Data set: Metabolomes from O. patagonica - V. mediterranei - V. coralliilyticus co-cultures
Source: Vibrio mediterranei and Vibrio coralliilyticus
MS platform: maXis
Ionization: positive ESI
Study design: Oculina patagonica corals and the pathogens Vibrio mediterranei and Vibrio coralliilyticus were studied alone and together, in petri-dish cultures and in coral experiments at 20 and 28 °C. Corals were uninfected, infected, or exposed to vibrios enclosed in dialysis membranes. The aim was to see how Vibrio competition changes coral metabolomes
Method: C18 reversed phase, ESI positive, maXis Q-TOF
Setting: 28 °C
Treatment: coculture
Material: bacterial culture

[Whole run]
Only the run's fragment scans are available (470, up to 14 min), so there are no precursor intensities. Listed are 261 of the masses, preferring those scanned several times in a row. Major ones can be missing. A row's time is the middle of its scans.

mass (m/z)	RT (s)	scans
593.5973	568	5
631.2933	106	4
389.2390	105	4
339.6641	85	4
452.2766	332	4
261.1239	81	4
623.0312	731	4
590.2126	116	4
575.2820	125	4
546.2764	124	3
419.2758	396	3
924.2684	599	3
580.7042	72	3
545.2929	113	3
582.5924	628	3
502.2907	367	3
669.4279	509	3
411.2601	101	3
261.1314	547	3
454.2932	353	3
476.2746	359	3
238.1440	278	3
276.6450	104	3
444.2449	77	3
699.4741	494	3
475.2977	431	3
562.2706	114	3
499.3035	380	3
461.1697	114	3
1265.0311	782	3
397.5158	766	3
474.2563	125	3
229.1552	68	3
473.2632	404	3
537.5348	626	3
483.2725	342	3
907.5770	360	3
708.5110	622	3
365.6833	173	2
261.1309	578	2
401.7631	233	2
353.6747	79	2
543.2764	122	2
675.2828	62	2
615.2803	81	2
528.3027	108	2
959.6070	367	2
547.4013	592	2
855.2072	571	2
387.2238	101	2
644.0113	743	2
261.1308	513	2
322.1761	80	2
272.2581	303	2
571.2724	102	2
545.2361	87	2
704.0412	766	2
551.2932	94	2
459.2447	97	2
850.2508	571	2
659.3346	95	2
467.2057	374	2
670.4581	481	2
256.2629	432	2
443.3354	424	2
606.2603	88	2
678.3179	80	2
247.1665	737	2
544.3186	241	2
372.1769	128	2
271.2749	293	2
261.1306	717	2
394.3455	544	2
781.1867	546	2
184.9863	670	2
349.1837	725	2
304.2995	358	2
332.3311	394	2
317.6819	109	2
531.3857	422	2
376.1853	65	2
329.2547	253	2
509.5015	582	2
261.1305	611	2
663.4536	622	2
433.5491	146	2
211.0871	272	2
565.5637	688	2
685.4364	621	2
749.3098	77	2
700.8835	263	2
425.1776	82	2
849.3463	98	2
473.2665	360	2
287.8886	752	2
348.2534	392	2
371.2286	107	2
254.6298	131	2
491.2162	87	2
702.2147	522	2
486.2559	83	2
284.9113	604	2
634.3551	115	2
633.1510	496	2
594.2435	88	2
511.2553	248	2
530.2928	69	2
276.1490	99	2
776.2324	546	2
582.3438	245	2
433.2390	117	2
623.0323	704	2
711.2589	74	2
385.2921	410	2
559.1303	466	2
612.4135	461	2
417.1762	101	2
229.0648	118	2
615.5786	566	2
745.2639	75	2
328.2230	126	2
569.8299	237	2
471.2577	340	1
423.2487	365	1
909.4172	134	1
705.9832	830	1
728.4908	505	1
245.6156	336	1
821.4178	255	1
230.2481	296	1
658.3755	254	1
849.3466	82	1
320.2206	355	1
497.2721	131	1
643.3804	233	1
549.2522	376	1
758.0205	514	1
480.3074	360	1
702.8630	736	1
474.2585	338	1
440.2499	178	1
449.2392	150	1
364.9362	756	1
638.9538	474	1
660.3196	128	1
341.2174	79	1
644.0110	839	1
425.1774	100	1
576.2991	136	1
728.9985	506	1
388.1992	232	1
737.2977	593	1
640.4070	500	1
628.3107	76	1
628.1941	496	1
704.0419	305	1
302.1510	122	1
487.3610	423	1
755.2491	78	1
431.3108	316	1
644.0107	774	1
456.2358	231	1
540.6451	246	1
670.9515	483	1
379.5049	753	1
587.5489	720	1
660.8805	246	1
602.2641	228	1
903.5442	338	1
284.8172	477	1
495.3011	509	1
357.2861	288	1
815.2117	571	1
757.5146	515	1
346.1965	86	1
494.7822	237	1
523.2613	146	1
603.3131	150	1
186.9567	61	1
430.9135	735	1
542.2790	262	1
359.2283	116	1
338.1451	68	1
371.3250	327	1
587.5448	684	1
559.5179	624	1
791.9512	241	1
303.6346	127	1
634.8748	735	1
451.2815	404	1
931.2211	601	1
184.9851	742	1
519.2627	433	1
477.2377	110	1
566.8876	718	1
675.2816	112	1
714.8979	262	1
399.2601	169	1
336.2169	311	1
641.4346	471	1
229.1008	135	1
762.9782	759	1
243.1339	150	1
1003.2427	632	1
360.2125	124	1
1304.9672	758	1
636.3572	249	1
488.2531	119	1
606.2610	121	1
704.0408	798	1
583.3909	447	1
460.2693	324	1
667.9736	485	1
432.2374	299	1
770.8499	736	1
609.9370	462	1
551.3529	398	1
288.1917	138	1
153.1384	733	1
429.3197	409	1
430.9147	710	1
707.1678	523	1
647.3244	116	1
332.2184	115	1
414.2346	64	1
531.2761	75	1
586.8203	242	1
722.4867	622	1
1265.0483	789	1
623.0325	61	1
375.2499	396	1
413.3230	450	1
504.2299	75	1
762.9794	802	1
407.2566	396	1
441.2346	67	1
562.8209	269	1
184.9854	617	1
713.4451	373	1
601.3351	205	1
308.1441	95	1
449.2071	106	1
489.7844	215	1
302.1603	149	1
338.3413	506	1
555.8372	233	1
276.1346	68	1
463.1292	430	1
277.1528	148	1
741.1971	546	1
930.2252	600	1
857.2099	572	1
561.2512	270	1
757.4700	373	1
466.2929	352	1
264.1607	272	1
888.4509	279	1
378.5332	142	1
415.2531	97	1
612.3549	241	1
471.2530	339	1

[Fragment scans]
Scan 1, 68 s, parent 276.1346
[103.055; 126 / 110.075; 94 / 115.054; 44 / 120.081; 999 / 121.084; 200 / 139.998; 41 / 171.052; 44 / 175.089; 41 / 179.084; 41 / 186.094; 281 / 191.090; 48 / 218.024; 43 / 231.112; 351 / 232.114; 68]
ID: Tentatively Cyclo(S-Phe-S-Gln), NC(=O)CCC1NC(=O)C(Cc2ccccc2)NC1=O or a related isomer (C14H17N3O3, [M+H]+).
Peak assignments: 231.112 = C13H15N2O2+ (loss of CH3NO); 120.081 = C8H10N+; 115.054 = C9H7+; 103.055 = C8H7+

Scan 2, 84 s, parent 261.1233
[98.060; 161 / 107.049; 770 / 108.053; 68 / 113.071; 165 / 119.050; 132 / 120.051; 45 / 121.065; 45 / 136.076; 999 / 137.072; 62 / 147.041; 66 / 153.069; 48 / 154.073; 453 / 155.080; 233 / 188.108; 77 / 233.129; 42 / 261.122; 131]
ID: [M+H]+ of C14H16N2O3. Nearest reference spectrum cyclo(tyrosyl-prolyl), O=C1C(Cc2ccc(O)cc2)N=C(O)C2CCCN12; the fit is partial, so an isomer is as likely.
Peak assignments: 261.122 = C14H17N2O3+ (precursor); 233.129 = C13H17N2O2+ (loss of CO); 188.108 = C12H14NO+ (loss of C2H3NO2); 137.072 = C7H9N2O+; 136.076 = C8H10NO+; 121.065 = C8H9O+; 119.050 = C8H7O+; 113.071 = C5H9N2O+; 107.049 = C7H7O+; 98.060 = C5H8NO+

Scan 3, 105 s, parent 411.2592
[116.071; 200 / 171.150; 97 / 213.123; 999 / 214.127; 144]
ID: Tentatively CC(C)C(N)C(=O)NC(C(=O)N1CCCC1C(=O)N1CCCC1C(=O)O)C(C)C or a related isomer (C20H34N4O5, [M+H]+).
Peak assignments: 213.123 = C10H17N2O3+; 171.150 = C9H19N2O+; 116.071 = C5H10NO2+

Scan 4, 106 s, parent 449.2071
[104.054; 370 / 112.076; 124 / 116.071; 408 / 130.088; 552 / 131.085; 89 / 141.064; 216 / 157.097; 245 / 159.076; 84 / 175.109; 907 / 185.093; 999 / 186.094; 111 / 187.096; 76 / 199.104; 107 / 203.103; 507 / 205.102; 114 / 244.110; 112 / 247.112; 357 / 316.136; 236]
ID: Tentatively CSCCC(NC(=O)C(NC(=O)C(N)C(C)O)C(C)O)C(=O)N1CCCC1C(=O)O or a related isomer (C18H32N4O7S, [M+H]+).
Peak assignments: 247.112 = C10H19N2O3S+; 203.103 = C8H15N2O4+; 199.104 = C4H15N4O5+; 185.093 = C8H13N2O3+; 159.076 = C6H11N2O3+; 157.097 = C7H13N2O2+; 131.085 = C10H11+; 116.071 = C5H10NO2+; 112.076 = C6H10NO+; 104.054 = C4H10NS+

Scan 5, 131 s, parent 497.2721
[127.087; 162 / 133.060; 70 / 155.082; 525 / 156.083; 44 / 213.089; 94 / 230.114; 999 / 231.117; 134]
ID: Tentatively CCC(C)C(NC(=O)C1CCCN1C(=O)CN)C(=O)N1CCCC1C(=O)NC(CC(N)=O)C(=O)O or a related isomer (C22H36N6O7, [M+H]+).
Peak assignments: 230.114 = C9H16N3O4+; 213.089 = C10H9N6+; 155.082 = C7H11N2O2+; 133.060 = C4H9N2O3+; 127.087 = C6H11N2O+

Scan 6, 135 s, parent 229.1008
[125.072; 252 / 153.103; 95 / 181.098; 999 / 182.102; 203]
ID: Tentatively cyclo(methionylpropyl), CSCCC1NC(=O)C2CCCN2C1=O or a related isomer (C10H16N2O2S, [M+H]+).
Peak assignments: 181.098 = C9H13N2O2+ (loss of CH4S); 153.103 = C8H13N2O+ (loss of C2H4OS); 125.072 = C6H9N2O+

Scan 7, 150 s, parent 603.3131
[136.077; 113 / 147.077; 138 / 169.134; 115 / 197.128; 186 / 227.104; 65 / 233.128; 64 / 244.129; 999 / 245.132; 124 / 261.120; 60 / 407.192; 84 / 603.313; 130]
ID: [M+H]+ of C29H42N6O8; probably CC(C)C(N)C(=O)N1CCCC1C(=O)NC(Cc1ccc(O)cc1)C(=O)N1CCCC1C(=O)NC(CCC(N)=O)C(=O)O or a near isomer. Class: Polypeptides.
Peak assignments: 603.313 = C29H43N6O8+ (precursor); 261.120 = C9H17N4O5+; 244.129 = C10H18N3O4+; 233.128 = C13H17N2O2+; 197.128 = C10H17N2O2+; 169.134 = C9H17N2O+; 147.077 = C5H11N2O3+; 136.077 = C8H10NO+

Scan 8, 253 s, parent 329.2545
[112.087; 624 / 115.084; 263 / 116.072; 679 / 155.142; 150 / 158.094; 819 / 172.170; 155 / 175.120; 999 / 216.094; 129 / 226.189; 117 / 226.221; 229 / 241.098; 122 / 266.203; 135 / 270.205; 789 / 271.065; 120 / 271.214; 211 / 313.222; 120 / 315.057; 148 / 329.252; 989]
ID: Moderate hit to C10:0 N-Acyl Arginine, CCCCCCCCCC(=O)NC(CCCN=C(N)N)C(=O)O; C16H32N4O3 as [M+H]+. The formula is firmer than the structure.
Peak assignments: 329.252 = C16H33N4O3+ (precursor); 271.214 = C13H27N4O2+ (loss of C3H6O); 270.205 = C15H28NO3+ (loss of CH5N3); 175.120 = C6H15N4O2+; 172.170 = C10H22NO+; 116.072 = C5H10NO2+; 112.087 = C5H10N3+

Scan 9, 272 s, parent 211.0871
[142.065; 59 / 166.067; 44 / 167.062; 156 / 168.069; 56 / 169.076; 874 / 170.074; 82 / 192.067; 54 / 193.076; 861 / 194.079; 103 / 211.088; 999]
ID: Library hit: 1-acetyl beta carboline; C13H10N2O; [M+H]+; CC(=O)c1nccc2c1[nH]c1ccccc12.
Peak assignments: 211.088 = C13H11N2O+ (precursor); 193.076 = C13H9N2+ (loss of H2O); 169.076 = C11H9N2+ (loss of C2H2O); 167.062 = C11H7N2+ (loss of C2H4O)

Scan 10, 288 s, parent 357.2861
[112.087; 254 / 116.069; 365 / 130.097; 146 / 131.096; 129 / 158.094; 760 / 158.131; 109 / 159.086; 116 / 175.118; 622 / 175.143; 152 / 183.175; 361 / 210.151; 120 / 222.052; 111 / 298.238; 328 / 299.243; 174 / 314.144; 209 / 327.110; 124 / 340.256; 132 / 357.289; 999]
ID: [M+H]+ of C18H36N4O3; probably Arg-C12:0, CCCCCCCCCCCC(=O)NC(CCCNC(=N)N)C(=O)O or a near isomer.
Possible structures for C18H36N4O3 [M+H]+ (probability): Arg-C12:0, CCCCCCCCCCCC(=O)NC(CCCNC(=N)N)C(=O)O 0.45; not listed 0.55
Peak assignments: 357.289 = C18H37N4O3+ (precursor); 299.243 = C15H31N4O2+ (loss of C3H6O); 298.238 = C17H32NO3+ (loss of CH5N3); 210.151 = C12H20NO2+; 183.175 = C12H23O+; 175.143 = C8H19N2O2+; 175.118 = C6H15N4O2+; 130.097 = C5H12N3O+; 112.087 = C5H10N3+

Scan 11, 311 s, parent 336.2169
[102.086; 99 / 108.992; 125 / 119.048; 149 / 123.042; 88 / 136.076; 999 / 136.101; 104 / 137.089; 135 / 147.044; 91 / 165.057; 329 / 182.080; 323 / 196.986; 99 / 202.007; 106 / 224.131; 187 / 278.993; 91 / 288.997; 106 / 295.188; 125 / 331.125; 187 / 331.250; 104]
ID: Tentatively C10:0 N-Acyl Tyrosine, CCCCCCCCCC(=O)NC(Cc1ccc(O)cc1)C(=O)O or a related isomer (C19H29NO4, [M+H]+). Class: Carboxylic acids and derivatives.
Possible structures for C19H29NO4 [M+H]+ (probability): C10:0 N-Acyl Tyrosine, CCCCCCCCCC(=O)NC(Cc1ccc(O)cc1)C(=O)O 0.45; not listed 0.55
Peak assignments: 295.188 = C17H27O4+ (loss of C2H3N); 182.080 = C9H12NO3+; 147.044 = C9H7O2+; 136.076 = C8H10NO+; 119.048 = C8H7O+

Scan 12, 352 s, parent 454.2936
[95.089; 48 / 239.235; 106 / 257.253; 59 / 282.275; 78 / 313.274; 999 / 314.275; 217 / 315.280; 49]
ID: Level 3: LPE 16:0 | C21H44NO7P | [M+H]+.
Peak assignments: 313.274 = C19H37O3+; 239.235 = C16H31O+

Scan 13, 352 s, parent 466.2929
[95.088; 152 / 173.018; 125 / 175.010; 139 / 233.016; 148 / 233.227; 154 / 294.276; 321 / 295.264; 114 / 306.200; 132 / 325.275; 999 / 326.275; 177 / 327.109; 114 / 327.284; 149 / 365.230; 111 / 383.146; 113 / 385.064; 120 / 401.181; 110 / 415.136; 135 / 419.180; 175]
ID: [M+H]+ of LPE 17:1, C22H44NO7P (rule-based lipid annotation).
Peak assignments: 325.275 = C20H37O3+; 295.264 = C19H35O2+; 233.227 = C17H29+

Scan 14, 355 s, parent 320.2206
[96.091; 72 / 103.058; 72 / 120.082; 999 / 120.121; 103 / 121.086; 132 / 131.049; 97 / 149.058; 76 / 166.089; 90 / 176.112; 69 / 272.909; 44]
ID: Level 2: Phe-C10:0 | C19H29NO3 | [M+H]+ | c1ccc(CC(NC(=O)CCCCCCCCC)C(=O)O)cc1.
Peak assignments: 131.049 = C9H7O+; 120.082 = C8H10N+ phenylalanine immonium

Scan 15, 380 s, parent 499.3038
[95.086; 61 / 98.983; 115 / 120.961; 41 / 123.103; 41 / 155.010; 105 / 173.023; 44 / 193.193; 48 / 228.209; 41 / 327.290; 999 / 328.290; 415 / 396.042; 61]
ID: Tentatively the lipid LPG 17:0 (C23H47O9P, [M+H]+).
Peak assignments: 327.290 = C20H39O3+; 155.010 = C3H8O5P+; 95.086 = C7H11+

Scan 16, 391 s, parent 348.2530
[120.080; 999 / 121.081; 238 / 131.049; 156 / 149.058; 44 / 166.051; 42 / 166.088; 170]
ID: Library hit: N-Dodecanoylphenylalanine; C21H33NO3; [M+H]+; CCCCCCCCCCCC(=O)NC(Cc1ccccc1)C(=O)O. Branching and double-bond position are not determined by this spectrum.
Peak assignments: 131.049 = C9H7O+; 120.080 = C8H10N+

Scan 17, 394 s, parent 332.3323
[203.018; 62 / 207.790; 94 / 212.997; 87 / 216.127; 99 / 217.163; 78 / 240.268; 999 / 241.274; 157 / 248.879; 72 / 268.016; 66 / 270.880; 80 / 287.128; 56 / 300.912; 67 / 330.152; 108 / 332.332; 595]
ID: [M]+ of C23H42N; probably Benzyl-dimethyl-tetradecylammonium, CCCCCCCCCCCCCC[N+](C)(C)Cc1ccccc1 or a near isomer.
Possible structures for C23H42N [M]+ (probability): Benzyl-dimethyl-tetradecylammonium, CCCCCCCCCCCCCC[N+](C)(C)Cc1ccccc1 0.33; not listed 0.67
Peak assignments: 332.332 = C23H42N+ (precursor); 240.268 = C16H34N+ (loss of C7H8)

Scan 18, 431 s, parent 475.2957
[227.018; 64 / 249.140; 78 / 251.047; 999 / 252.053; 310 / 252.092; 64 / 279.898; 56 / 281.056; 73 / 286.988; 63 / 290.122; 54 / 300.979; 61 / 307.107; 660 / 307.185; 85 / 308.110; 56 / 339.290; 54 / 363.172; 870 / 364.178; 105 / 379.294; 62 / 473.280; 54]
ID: Tentatively bis(2,4-ditert-butylphenyl) hydrogen phosphate, CC(C)(C)c1ccc(OP(=O)(O)Oc2ccc(C(C)(C)C)cc2C(C)(C)C)c(C(C)(C)C)c1 (C28H43O4P, [M+H]+).
Possible structures for C28H43O4P [M+H]+ (probability): bis(2,4-ditert-butylphenyl) hydrogen phosphate, CC(C)(C)c1ccc(OP(=O)(O)Oc2ccc(C(C)(C)C)cc2C(C)(C)C)c(C(C)(C)C)c1 0.68; not listed 0.32
Peak assignments: 363.172 = C20H28O4P+; 307.107 = C16H20O4P+

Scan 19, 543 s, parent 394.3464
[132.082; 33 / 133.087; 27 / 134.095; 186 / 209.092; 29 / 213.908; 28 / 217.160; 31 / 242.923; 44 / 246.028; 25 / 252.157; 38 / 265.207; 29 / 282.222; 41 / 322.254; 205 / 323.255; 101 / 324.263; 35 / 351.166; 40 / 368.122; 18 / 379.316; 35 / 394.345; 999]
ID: Likely DODPA, CC(C)(C)CC(C)(C)c1ccc(Nc2ccc(C(C)(C)CC(C)(C)C)cc2)cc1 (C28H43N, [M+H]+).

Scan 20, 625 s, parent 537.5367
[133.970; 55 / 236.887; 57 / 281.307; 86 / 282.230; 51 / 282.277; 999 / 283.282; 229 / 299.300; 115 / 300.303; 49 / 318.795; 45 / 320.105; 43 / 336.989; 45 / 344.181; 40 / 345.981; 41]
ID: Tentatively N-[2-(hexadecanoylamino)ethyl]hexadecanamide, CCCCCCCCCCCCCCCC(=O)NCCNC(=O)CCCCCCCCCCCCCCC or a related isomer (C34H68N2O2, [M+H]+). A better scan would help confirm this.
Peak assignments: 282.277 = C18H36NO+

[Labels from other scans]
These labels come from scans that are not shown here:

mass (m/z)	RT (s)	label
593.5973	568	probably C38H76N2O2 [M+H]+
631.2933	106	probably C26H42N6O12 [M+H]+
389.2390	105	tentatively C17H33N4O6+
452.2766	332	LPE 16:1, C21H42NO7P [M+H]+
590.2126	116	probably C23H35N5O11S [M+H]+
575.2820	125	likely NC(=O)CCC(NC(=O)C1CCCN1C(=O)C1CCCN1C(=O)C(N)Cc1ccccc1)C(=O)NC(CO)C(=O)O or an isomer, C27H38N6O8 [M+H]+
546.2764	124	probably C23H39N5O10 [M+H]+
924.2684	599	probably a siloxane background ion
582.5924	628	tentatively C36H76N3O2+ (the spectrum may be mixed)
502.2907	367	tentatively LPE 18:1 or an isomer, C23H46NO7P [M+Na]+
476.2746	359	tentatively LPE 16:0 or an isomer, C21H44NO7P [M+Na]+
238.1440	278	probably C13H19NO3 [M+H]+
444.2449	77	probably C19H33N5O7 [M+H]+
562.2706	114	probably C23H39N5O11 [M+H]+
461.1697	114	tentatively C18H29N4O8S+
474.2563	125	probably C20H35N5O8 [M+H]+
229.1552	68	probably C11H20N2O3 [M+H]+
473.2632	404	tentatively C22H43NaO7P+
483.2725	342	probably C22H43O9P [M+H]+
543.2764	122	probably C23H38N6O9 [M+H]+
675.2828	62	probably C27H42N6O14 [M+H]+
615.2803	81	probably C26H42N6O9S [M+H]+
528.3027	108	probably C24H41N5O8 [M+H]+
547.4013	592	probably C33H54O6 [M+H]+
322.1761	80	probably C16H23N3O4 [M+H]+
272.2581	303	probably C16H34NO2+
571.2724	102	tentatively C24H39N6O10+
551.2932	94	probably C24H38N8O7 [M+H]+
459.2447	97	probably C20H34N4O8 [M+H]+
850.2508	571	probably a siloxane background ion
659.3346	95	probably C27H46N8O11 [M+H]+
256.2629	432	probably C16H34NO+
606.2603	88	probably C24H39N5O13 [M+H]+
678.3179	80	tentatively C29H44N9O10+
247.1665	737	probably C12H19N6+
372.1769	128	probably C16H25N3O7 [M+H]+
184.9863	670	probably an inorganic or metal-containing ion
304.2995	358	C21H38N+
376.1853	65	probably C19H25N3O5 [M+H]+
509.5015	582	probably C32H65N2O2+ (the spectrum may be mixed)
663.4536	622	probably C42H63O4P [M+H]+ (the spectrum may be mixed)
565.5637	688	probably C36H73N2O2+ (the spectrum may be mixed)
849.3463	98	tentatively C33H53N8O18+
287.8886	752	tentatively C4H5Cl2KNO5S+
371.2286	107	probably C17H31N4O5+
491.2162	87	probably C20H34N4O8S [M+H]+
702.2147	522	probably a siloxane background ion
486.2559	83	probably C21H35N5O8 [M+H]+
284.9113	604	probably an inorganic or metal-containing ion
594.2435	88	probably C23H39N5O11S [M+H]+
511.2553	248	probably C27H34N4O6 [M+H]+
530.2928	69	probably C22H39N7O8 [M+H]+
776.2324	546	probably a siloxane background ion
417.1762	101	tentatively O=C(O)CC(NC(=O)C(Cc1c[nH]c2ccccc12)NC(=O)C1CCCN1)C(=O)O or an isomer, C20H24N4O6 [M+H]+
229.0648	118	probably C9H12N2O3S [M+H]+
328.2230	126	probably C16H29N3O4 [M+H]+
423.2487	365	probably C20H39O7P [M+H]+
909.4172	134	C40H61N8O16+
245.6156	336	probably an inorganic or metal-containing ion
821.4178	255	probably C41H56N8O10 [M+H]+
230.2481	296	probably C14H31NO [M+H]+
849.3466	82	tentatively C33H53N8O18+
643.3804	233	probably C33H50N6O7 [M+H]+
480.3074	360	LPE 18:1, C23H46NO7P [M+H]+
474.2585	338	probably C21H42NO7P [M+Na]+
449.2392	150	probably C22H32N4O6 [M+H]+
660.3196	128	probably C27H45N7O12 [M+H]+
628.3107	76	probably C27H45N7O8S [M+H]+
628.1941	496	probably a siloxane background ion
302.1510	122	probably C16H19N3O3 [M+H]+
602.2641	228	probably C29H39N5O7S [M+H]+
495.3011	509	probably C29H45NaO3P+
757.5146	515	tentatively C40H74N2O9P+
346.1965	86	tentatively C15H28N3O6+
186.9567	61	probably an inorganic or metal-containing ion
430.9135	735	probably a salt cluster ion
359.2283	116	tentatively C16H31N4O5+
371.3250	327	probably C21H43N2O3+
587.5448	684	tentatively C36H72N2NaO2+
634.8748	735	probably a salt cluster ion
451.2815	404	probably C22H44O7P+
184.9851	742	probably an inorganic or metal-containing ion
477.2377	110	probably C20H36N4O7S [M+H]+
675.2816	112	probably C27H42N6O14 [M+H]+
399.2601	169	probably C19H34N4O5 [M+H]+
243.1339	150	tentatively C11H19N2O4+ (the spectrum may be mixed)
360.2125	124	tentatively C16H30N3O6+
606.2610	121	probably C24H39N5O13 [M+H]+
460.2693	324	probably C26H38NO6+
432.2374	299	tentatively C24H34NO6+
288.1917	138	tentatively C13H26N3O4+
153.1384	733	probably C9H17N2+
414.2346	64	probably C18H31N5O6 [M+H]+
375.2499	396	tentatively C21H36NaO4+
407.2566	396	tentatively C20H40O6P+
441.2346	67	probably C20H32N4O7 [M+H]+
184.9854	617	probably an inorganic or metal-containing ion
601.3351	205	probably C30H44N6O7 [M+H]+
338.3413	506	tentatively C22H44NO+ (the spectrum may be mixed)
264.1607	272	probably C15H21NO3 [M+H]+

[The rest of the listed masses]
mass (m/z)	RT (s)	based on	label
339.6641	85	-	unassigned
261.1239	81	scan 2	tentatively cyclo(tyrosyl-prolyl) or an isomer, C14H16N2O3 [M+H]+
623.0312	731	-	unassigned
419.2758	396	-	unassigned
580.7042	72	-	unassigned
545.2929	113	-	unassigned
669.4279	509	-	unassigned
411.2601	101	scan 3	tentatively CC(C)C(N)C(=O)NC(C(=O)N1CCCC1C(=O)N1CCCC1C(=O)O)C(C)C or an isomer, C20H34N4O5 [M+H]+
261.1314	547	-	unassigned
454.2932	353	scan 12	LPE 16:0, C21H44NO7P [M+H]+
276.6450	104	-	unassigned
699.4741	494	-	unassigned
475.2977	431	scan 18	tentatively bis(2,4-ditert-butylphenyl) hydrogen phosphate, C28H43O4P [M+H]+, usually a lab contaminant
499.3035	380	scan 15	tentatively LPG 17:0, C23H47O9P [M+H]+
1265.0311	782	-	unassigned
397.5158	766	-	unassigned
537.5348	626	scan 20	tentatively N-[2-(hexadecanoylamino)ethyl]hexadecanamide or an isomer, C34H68N2O2 [M+H]+, usually a lab contaminant
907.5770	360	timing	probably [2M+H]+ of the molecule that gives 476.2746 (tentatively LPE 16:0 or an isomer)
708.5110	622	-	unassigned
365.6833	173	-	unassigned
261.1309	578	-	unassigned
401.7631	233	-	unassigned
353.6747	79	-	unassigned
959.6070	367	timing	probably [2M+H]+ of the molecule that gives 502.2907 (tentatively LPE 18:1 or an isomer)
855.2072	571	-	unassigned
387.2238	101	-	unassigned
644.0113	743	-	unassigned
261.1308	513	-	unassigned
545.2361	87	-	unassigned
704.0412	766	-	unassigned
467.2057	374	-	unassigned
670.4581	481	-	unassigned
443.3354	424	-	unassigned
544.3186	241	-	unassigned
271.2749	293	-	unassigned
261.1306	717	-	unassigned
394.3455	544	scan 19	likely DODPA, C28H43N [M+H]+, usually a lab contaminant
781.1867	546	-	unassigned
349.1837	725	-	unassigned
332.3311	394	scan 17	likely Benzyl-dimethyl-tetradecylammonium or an isomer, C23H42N [M]+, usually a lab contaminant
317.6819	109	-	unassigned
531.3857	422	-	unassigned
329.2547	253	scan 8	tentatively C10:0 N-Acyl Arginine or an isomer, C16H32N4O3 [M+H]+
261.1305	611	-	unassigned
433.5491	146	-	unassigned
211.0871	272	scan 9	putatively 1-acetyl beta carboline, C13H10N2O [M+H]+
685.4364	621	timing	probably [M+Na]+ of the molecule that gives 663.4536 (C42H63O4P)
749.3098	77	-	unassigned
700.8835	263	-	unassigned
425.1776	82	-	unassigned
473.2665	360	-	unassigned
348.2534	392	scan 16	putatively N-Dodecanoylphenylalanine or an isomer, C21H33NO3 [M+H]+
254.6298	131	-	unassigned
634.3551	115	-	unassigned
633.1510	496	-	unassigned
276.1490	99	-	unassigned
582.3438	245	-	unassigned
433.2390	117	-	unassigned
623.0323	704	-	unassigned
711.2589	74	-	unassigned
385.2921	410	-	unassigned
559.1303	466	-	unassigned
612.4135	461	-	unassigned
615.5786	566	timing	probably [M+Na]+ of the molecule that gives 593.5973 (C38H76N2O2)
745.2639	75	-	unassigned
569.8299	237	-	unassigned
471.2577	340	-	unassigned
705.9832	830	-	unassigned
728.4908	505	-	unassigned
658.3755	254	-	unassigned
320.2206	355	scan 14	putatively Phe-C10:0, C19H29NO3 [M+H]+
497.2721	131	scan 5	tentatively CCC(C)C(NC(=O)C1CCCN1C(=O)CN)C(=O)N1CCCC1C(=O)NC(CC(N)=O)C(=O)O or an isomer, C22H36N6O7 [M+H]+
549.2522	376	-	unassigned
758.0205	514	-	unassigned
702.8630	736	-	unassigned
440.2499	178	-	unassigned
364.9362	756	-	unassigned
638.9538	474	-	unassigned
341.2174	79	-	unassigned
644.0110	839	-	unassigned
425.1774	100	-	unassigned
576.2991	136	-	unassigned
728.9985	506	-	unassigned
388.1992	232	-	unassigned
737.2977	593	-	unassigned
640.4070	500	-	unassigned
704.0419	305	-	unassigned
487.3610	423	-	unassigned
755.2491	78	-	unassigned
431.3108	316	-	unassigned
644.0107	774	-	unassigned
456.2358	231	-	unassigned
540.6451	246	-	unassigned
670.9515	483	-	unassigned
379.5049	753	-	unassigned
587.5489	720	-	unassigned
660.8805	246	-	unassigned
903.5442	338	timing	probably [2M+H]+ of the molecule that gives 474.2585 (C21H42NO7P)
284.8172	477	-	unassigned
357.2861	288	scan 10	likely Arg-C12:0 or an isomer, C18H36N4O3 [M+H]+
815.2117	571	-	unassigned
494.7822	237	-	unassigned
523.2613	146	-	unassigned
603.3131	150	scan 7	likely CC(C)C(N)C(=O)N1CCCC1C(=O)NC(Cc1ccc(O)cc1)C(=O)N1CCCC1C(=O)NC(CCC(N)=O)C(=O)O or an isomer, C29H42N6O8 [M+H]+
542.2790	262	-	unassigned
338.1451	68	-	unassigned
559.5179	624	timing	probably [M+Na]+ of the molecule that gives 537.5348 (tentatively N-[2-(hexadecanoylamino)ethyl]hexadecanamide or an isomer), usually a lab contaminant
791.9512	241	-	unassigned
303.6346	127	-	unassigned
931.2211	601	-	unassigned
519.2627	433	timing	probably [M+2Na-H]+ of the molecule that gives 475.2977 (C28H43O4P), usually a lab contaminant
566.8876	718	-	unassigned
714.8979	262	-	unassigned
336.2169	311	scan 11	tentatively C10:0 N-Acyl Tyrosine or an isomer, C19H29NO4 [M+H]+
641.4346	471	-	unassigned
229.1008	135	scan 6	tentatively cyclo(methionylpropyl) or an isomer, C10H16N2O2S [M+H]+
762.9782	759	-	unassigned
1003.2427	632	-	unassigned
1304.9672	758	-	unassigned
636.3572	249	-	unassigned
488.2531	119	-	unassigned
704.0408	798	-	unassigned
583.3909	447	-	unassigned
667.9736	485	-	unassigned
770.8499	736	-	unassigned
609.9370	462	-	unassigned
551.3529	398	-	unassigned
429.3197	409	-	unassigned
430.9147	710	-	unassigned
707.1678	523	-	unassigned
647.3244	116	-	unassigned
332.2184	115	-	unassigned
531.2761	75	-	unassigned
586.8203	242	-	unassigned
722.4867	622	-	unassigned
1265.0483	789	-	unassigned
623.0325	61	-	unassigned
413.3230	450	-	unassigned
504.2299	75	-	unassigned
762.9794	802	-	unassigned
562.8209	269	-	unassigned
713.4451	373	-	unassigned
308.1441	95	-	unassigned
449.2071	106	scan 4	tentatively CSCCC(NC(=O)C(NC(=O)C(N)C(C)O)C(C)O)C(=O)N1CCCC1C(=O)O or an isomer, C18H32N4O7S [M+H]+
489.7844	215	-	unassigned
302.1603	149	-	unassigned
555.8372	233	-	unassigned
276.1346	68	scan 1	tentatively Cyclo(S-Phe-S-Gln) or an isomer, C14H17N3O3 [M+H]+
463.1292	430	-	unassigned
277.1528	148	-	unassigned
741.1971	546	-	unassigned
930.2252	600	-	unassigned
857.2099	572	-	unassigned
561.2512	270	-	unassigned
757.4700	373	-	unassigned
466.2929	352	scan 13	LPE 17:1, C22H44NO7P [M+H]+
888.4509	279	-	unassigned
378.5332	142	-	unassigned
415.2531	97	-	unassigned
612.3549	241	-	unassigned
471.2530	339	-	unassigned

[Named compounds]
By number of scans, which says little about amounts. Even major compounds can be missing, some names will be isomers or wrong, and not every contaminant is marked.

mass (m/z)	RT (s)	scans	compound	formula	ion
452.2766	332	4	LPE 16:1	C21H42NO7P	[M+H]+
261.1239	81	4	tentatively cyclo(tyrosyl-prolyl) or an isomer	C14H16N2O3	[M+H]+
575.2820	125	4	likely NC(=O)CCC(NC(=O)C1CCCN1C(=O)C1CCCN1C(=O)C(N)Cc1ccccc1)C(=O)NC(CO)C(=O)O or an isomer	C27H38N6O8	[M+H]+
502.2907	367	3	tentatively LPE 18:1 or an isomer	C23H46NO7P	[M+Na]+
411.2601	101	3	tentatively CC(C)C(N)C(=O)NC(C(=O)N1CCCC1C(=O)N1CCCC1C(=O)O)C(C)C or an isomer	C20H34N4O5	[M+H]+
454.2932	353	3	LPE 16:0	C21H44NO7P	[M+H]+
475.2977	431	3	tentatively bis(2,4-ditert-butylphenyl) hydrogen phosphate, usually a lab contaminant	C28H43O4P	[M+H]+
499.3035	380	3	tentatively LPG 17:0	C23H47O9P	[M+H]+
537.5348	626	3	tentatively N-[2-(hexadecanoylamino)ethyl]hexadecanamide or an isomer, usually a lab contaminant	C34H68N2O2	[M+H]+
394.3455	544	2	likely DODPA, usually a lab contaminant	C28H43N	[M+H]+
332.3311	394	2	likely Benzyl-dimethyl-tetradecylammonium or an isomer, usually a lab contaminant	C23H42N	[M]+
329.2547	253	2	tentatively C10:0 N-Acyl Arginine or an isomer	C16H32N4O3	[M+H]+
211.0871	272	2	putatively 1-acetyl beta carboline	C13H10N2O	[M+H]+
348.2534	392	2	putatively N-Dodecanoylphenylalanine or an isomer	C21H33NO3	[M+H]+
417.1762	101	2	tentatively O=C(O)CC(NC(=O)C(Cc1c[nH]c2ccccc12)NC(=O)C1CCCN1)C(=O)O or an isomer	C20H24N4O6	[M+H]+
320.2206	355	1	putatively Phe-C10:0	C19H29NO3	[M+H]+
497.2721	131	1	tentatively CCC(C)C(NC(=O)C1CCCN1C(=O)CN)C(=O)N1CCCC1C(=O)NC(CC(N)=O)C(=O)O or an isomer	C22H36N6O7	[M+H]+
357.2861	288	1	likely Arg-C12:0 or an isomer	C18H36N4O3	[M+H]+
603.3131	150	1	likely CC(C)C(N)C(=O)N1CCCC1C(=O)NC(Cc1ccc(O)cc1)C(=O)N1CCCC1C(=O)NC(CCC(N)=O)C(=O)O or an isomer	C29H42N6O8	[M+H]+
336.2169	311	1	tentatively C10:0 N-Acyl Tyrosine or an isomer	C19H29NO4	[M+H]+
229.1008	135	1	tentatively cyclo(methionylpropyl) or an isomer	C10H16N2O2S	[M+H]+
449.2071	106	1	tentatively CSCCC(NC(=O)C(NC(=O)C(N)C(C)O)C(C)O)C(=O)N1CCCC1C(=O)O or an isomer	C18H32N4O7S	[M+H]+
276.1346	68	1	tentatively Cyclo(S-Phe-S-Gln) or an isomer	C14H17N3O3	[M+H]+
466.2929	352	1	LPE 17:1	C22H44NO7P	[M+H]+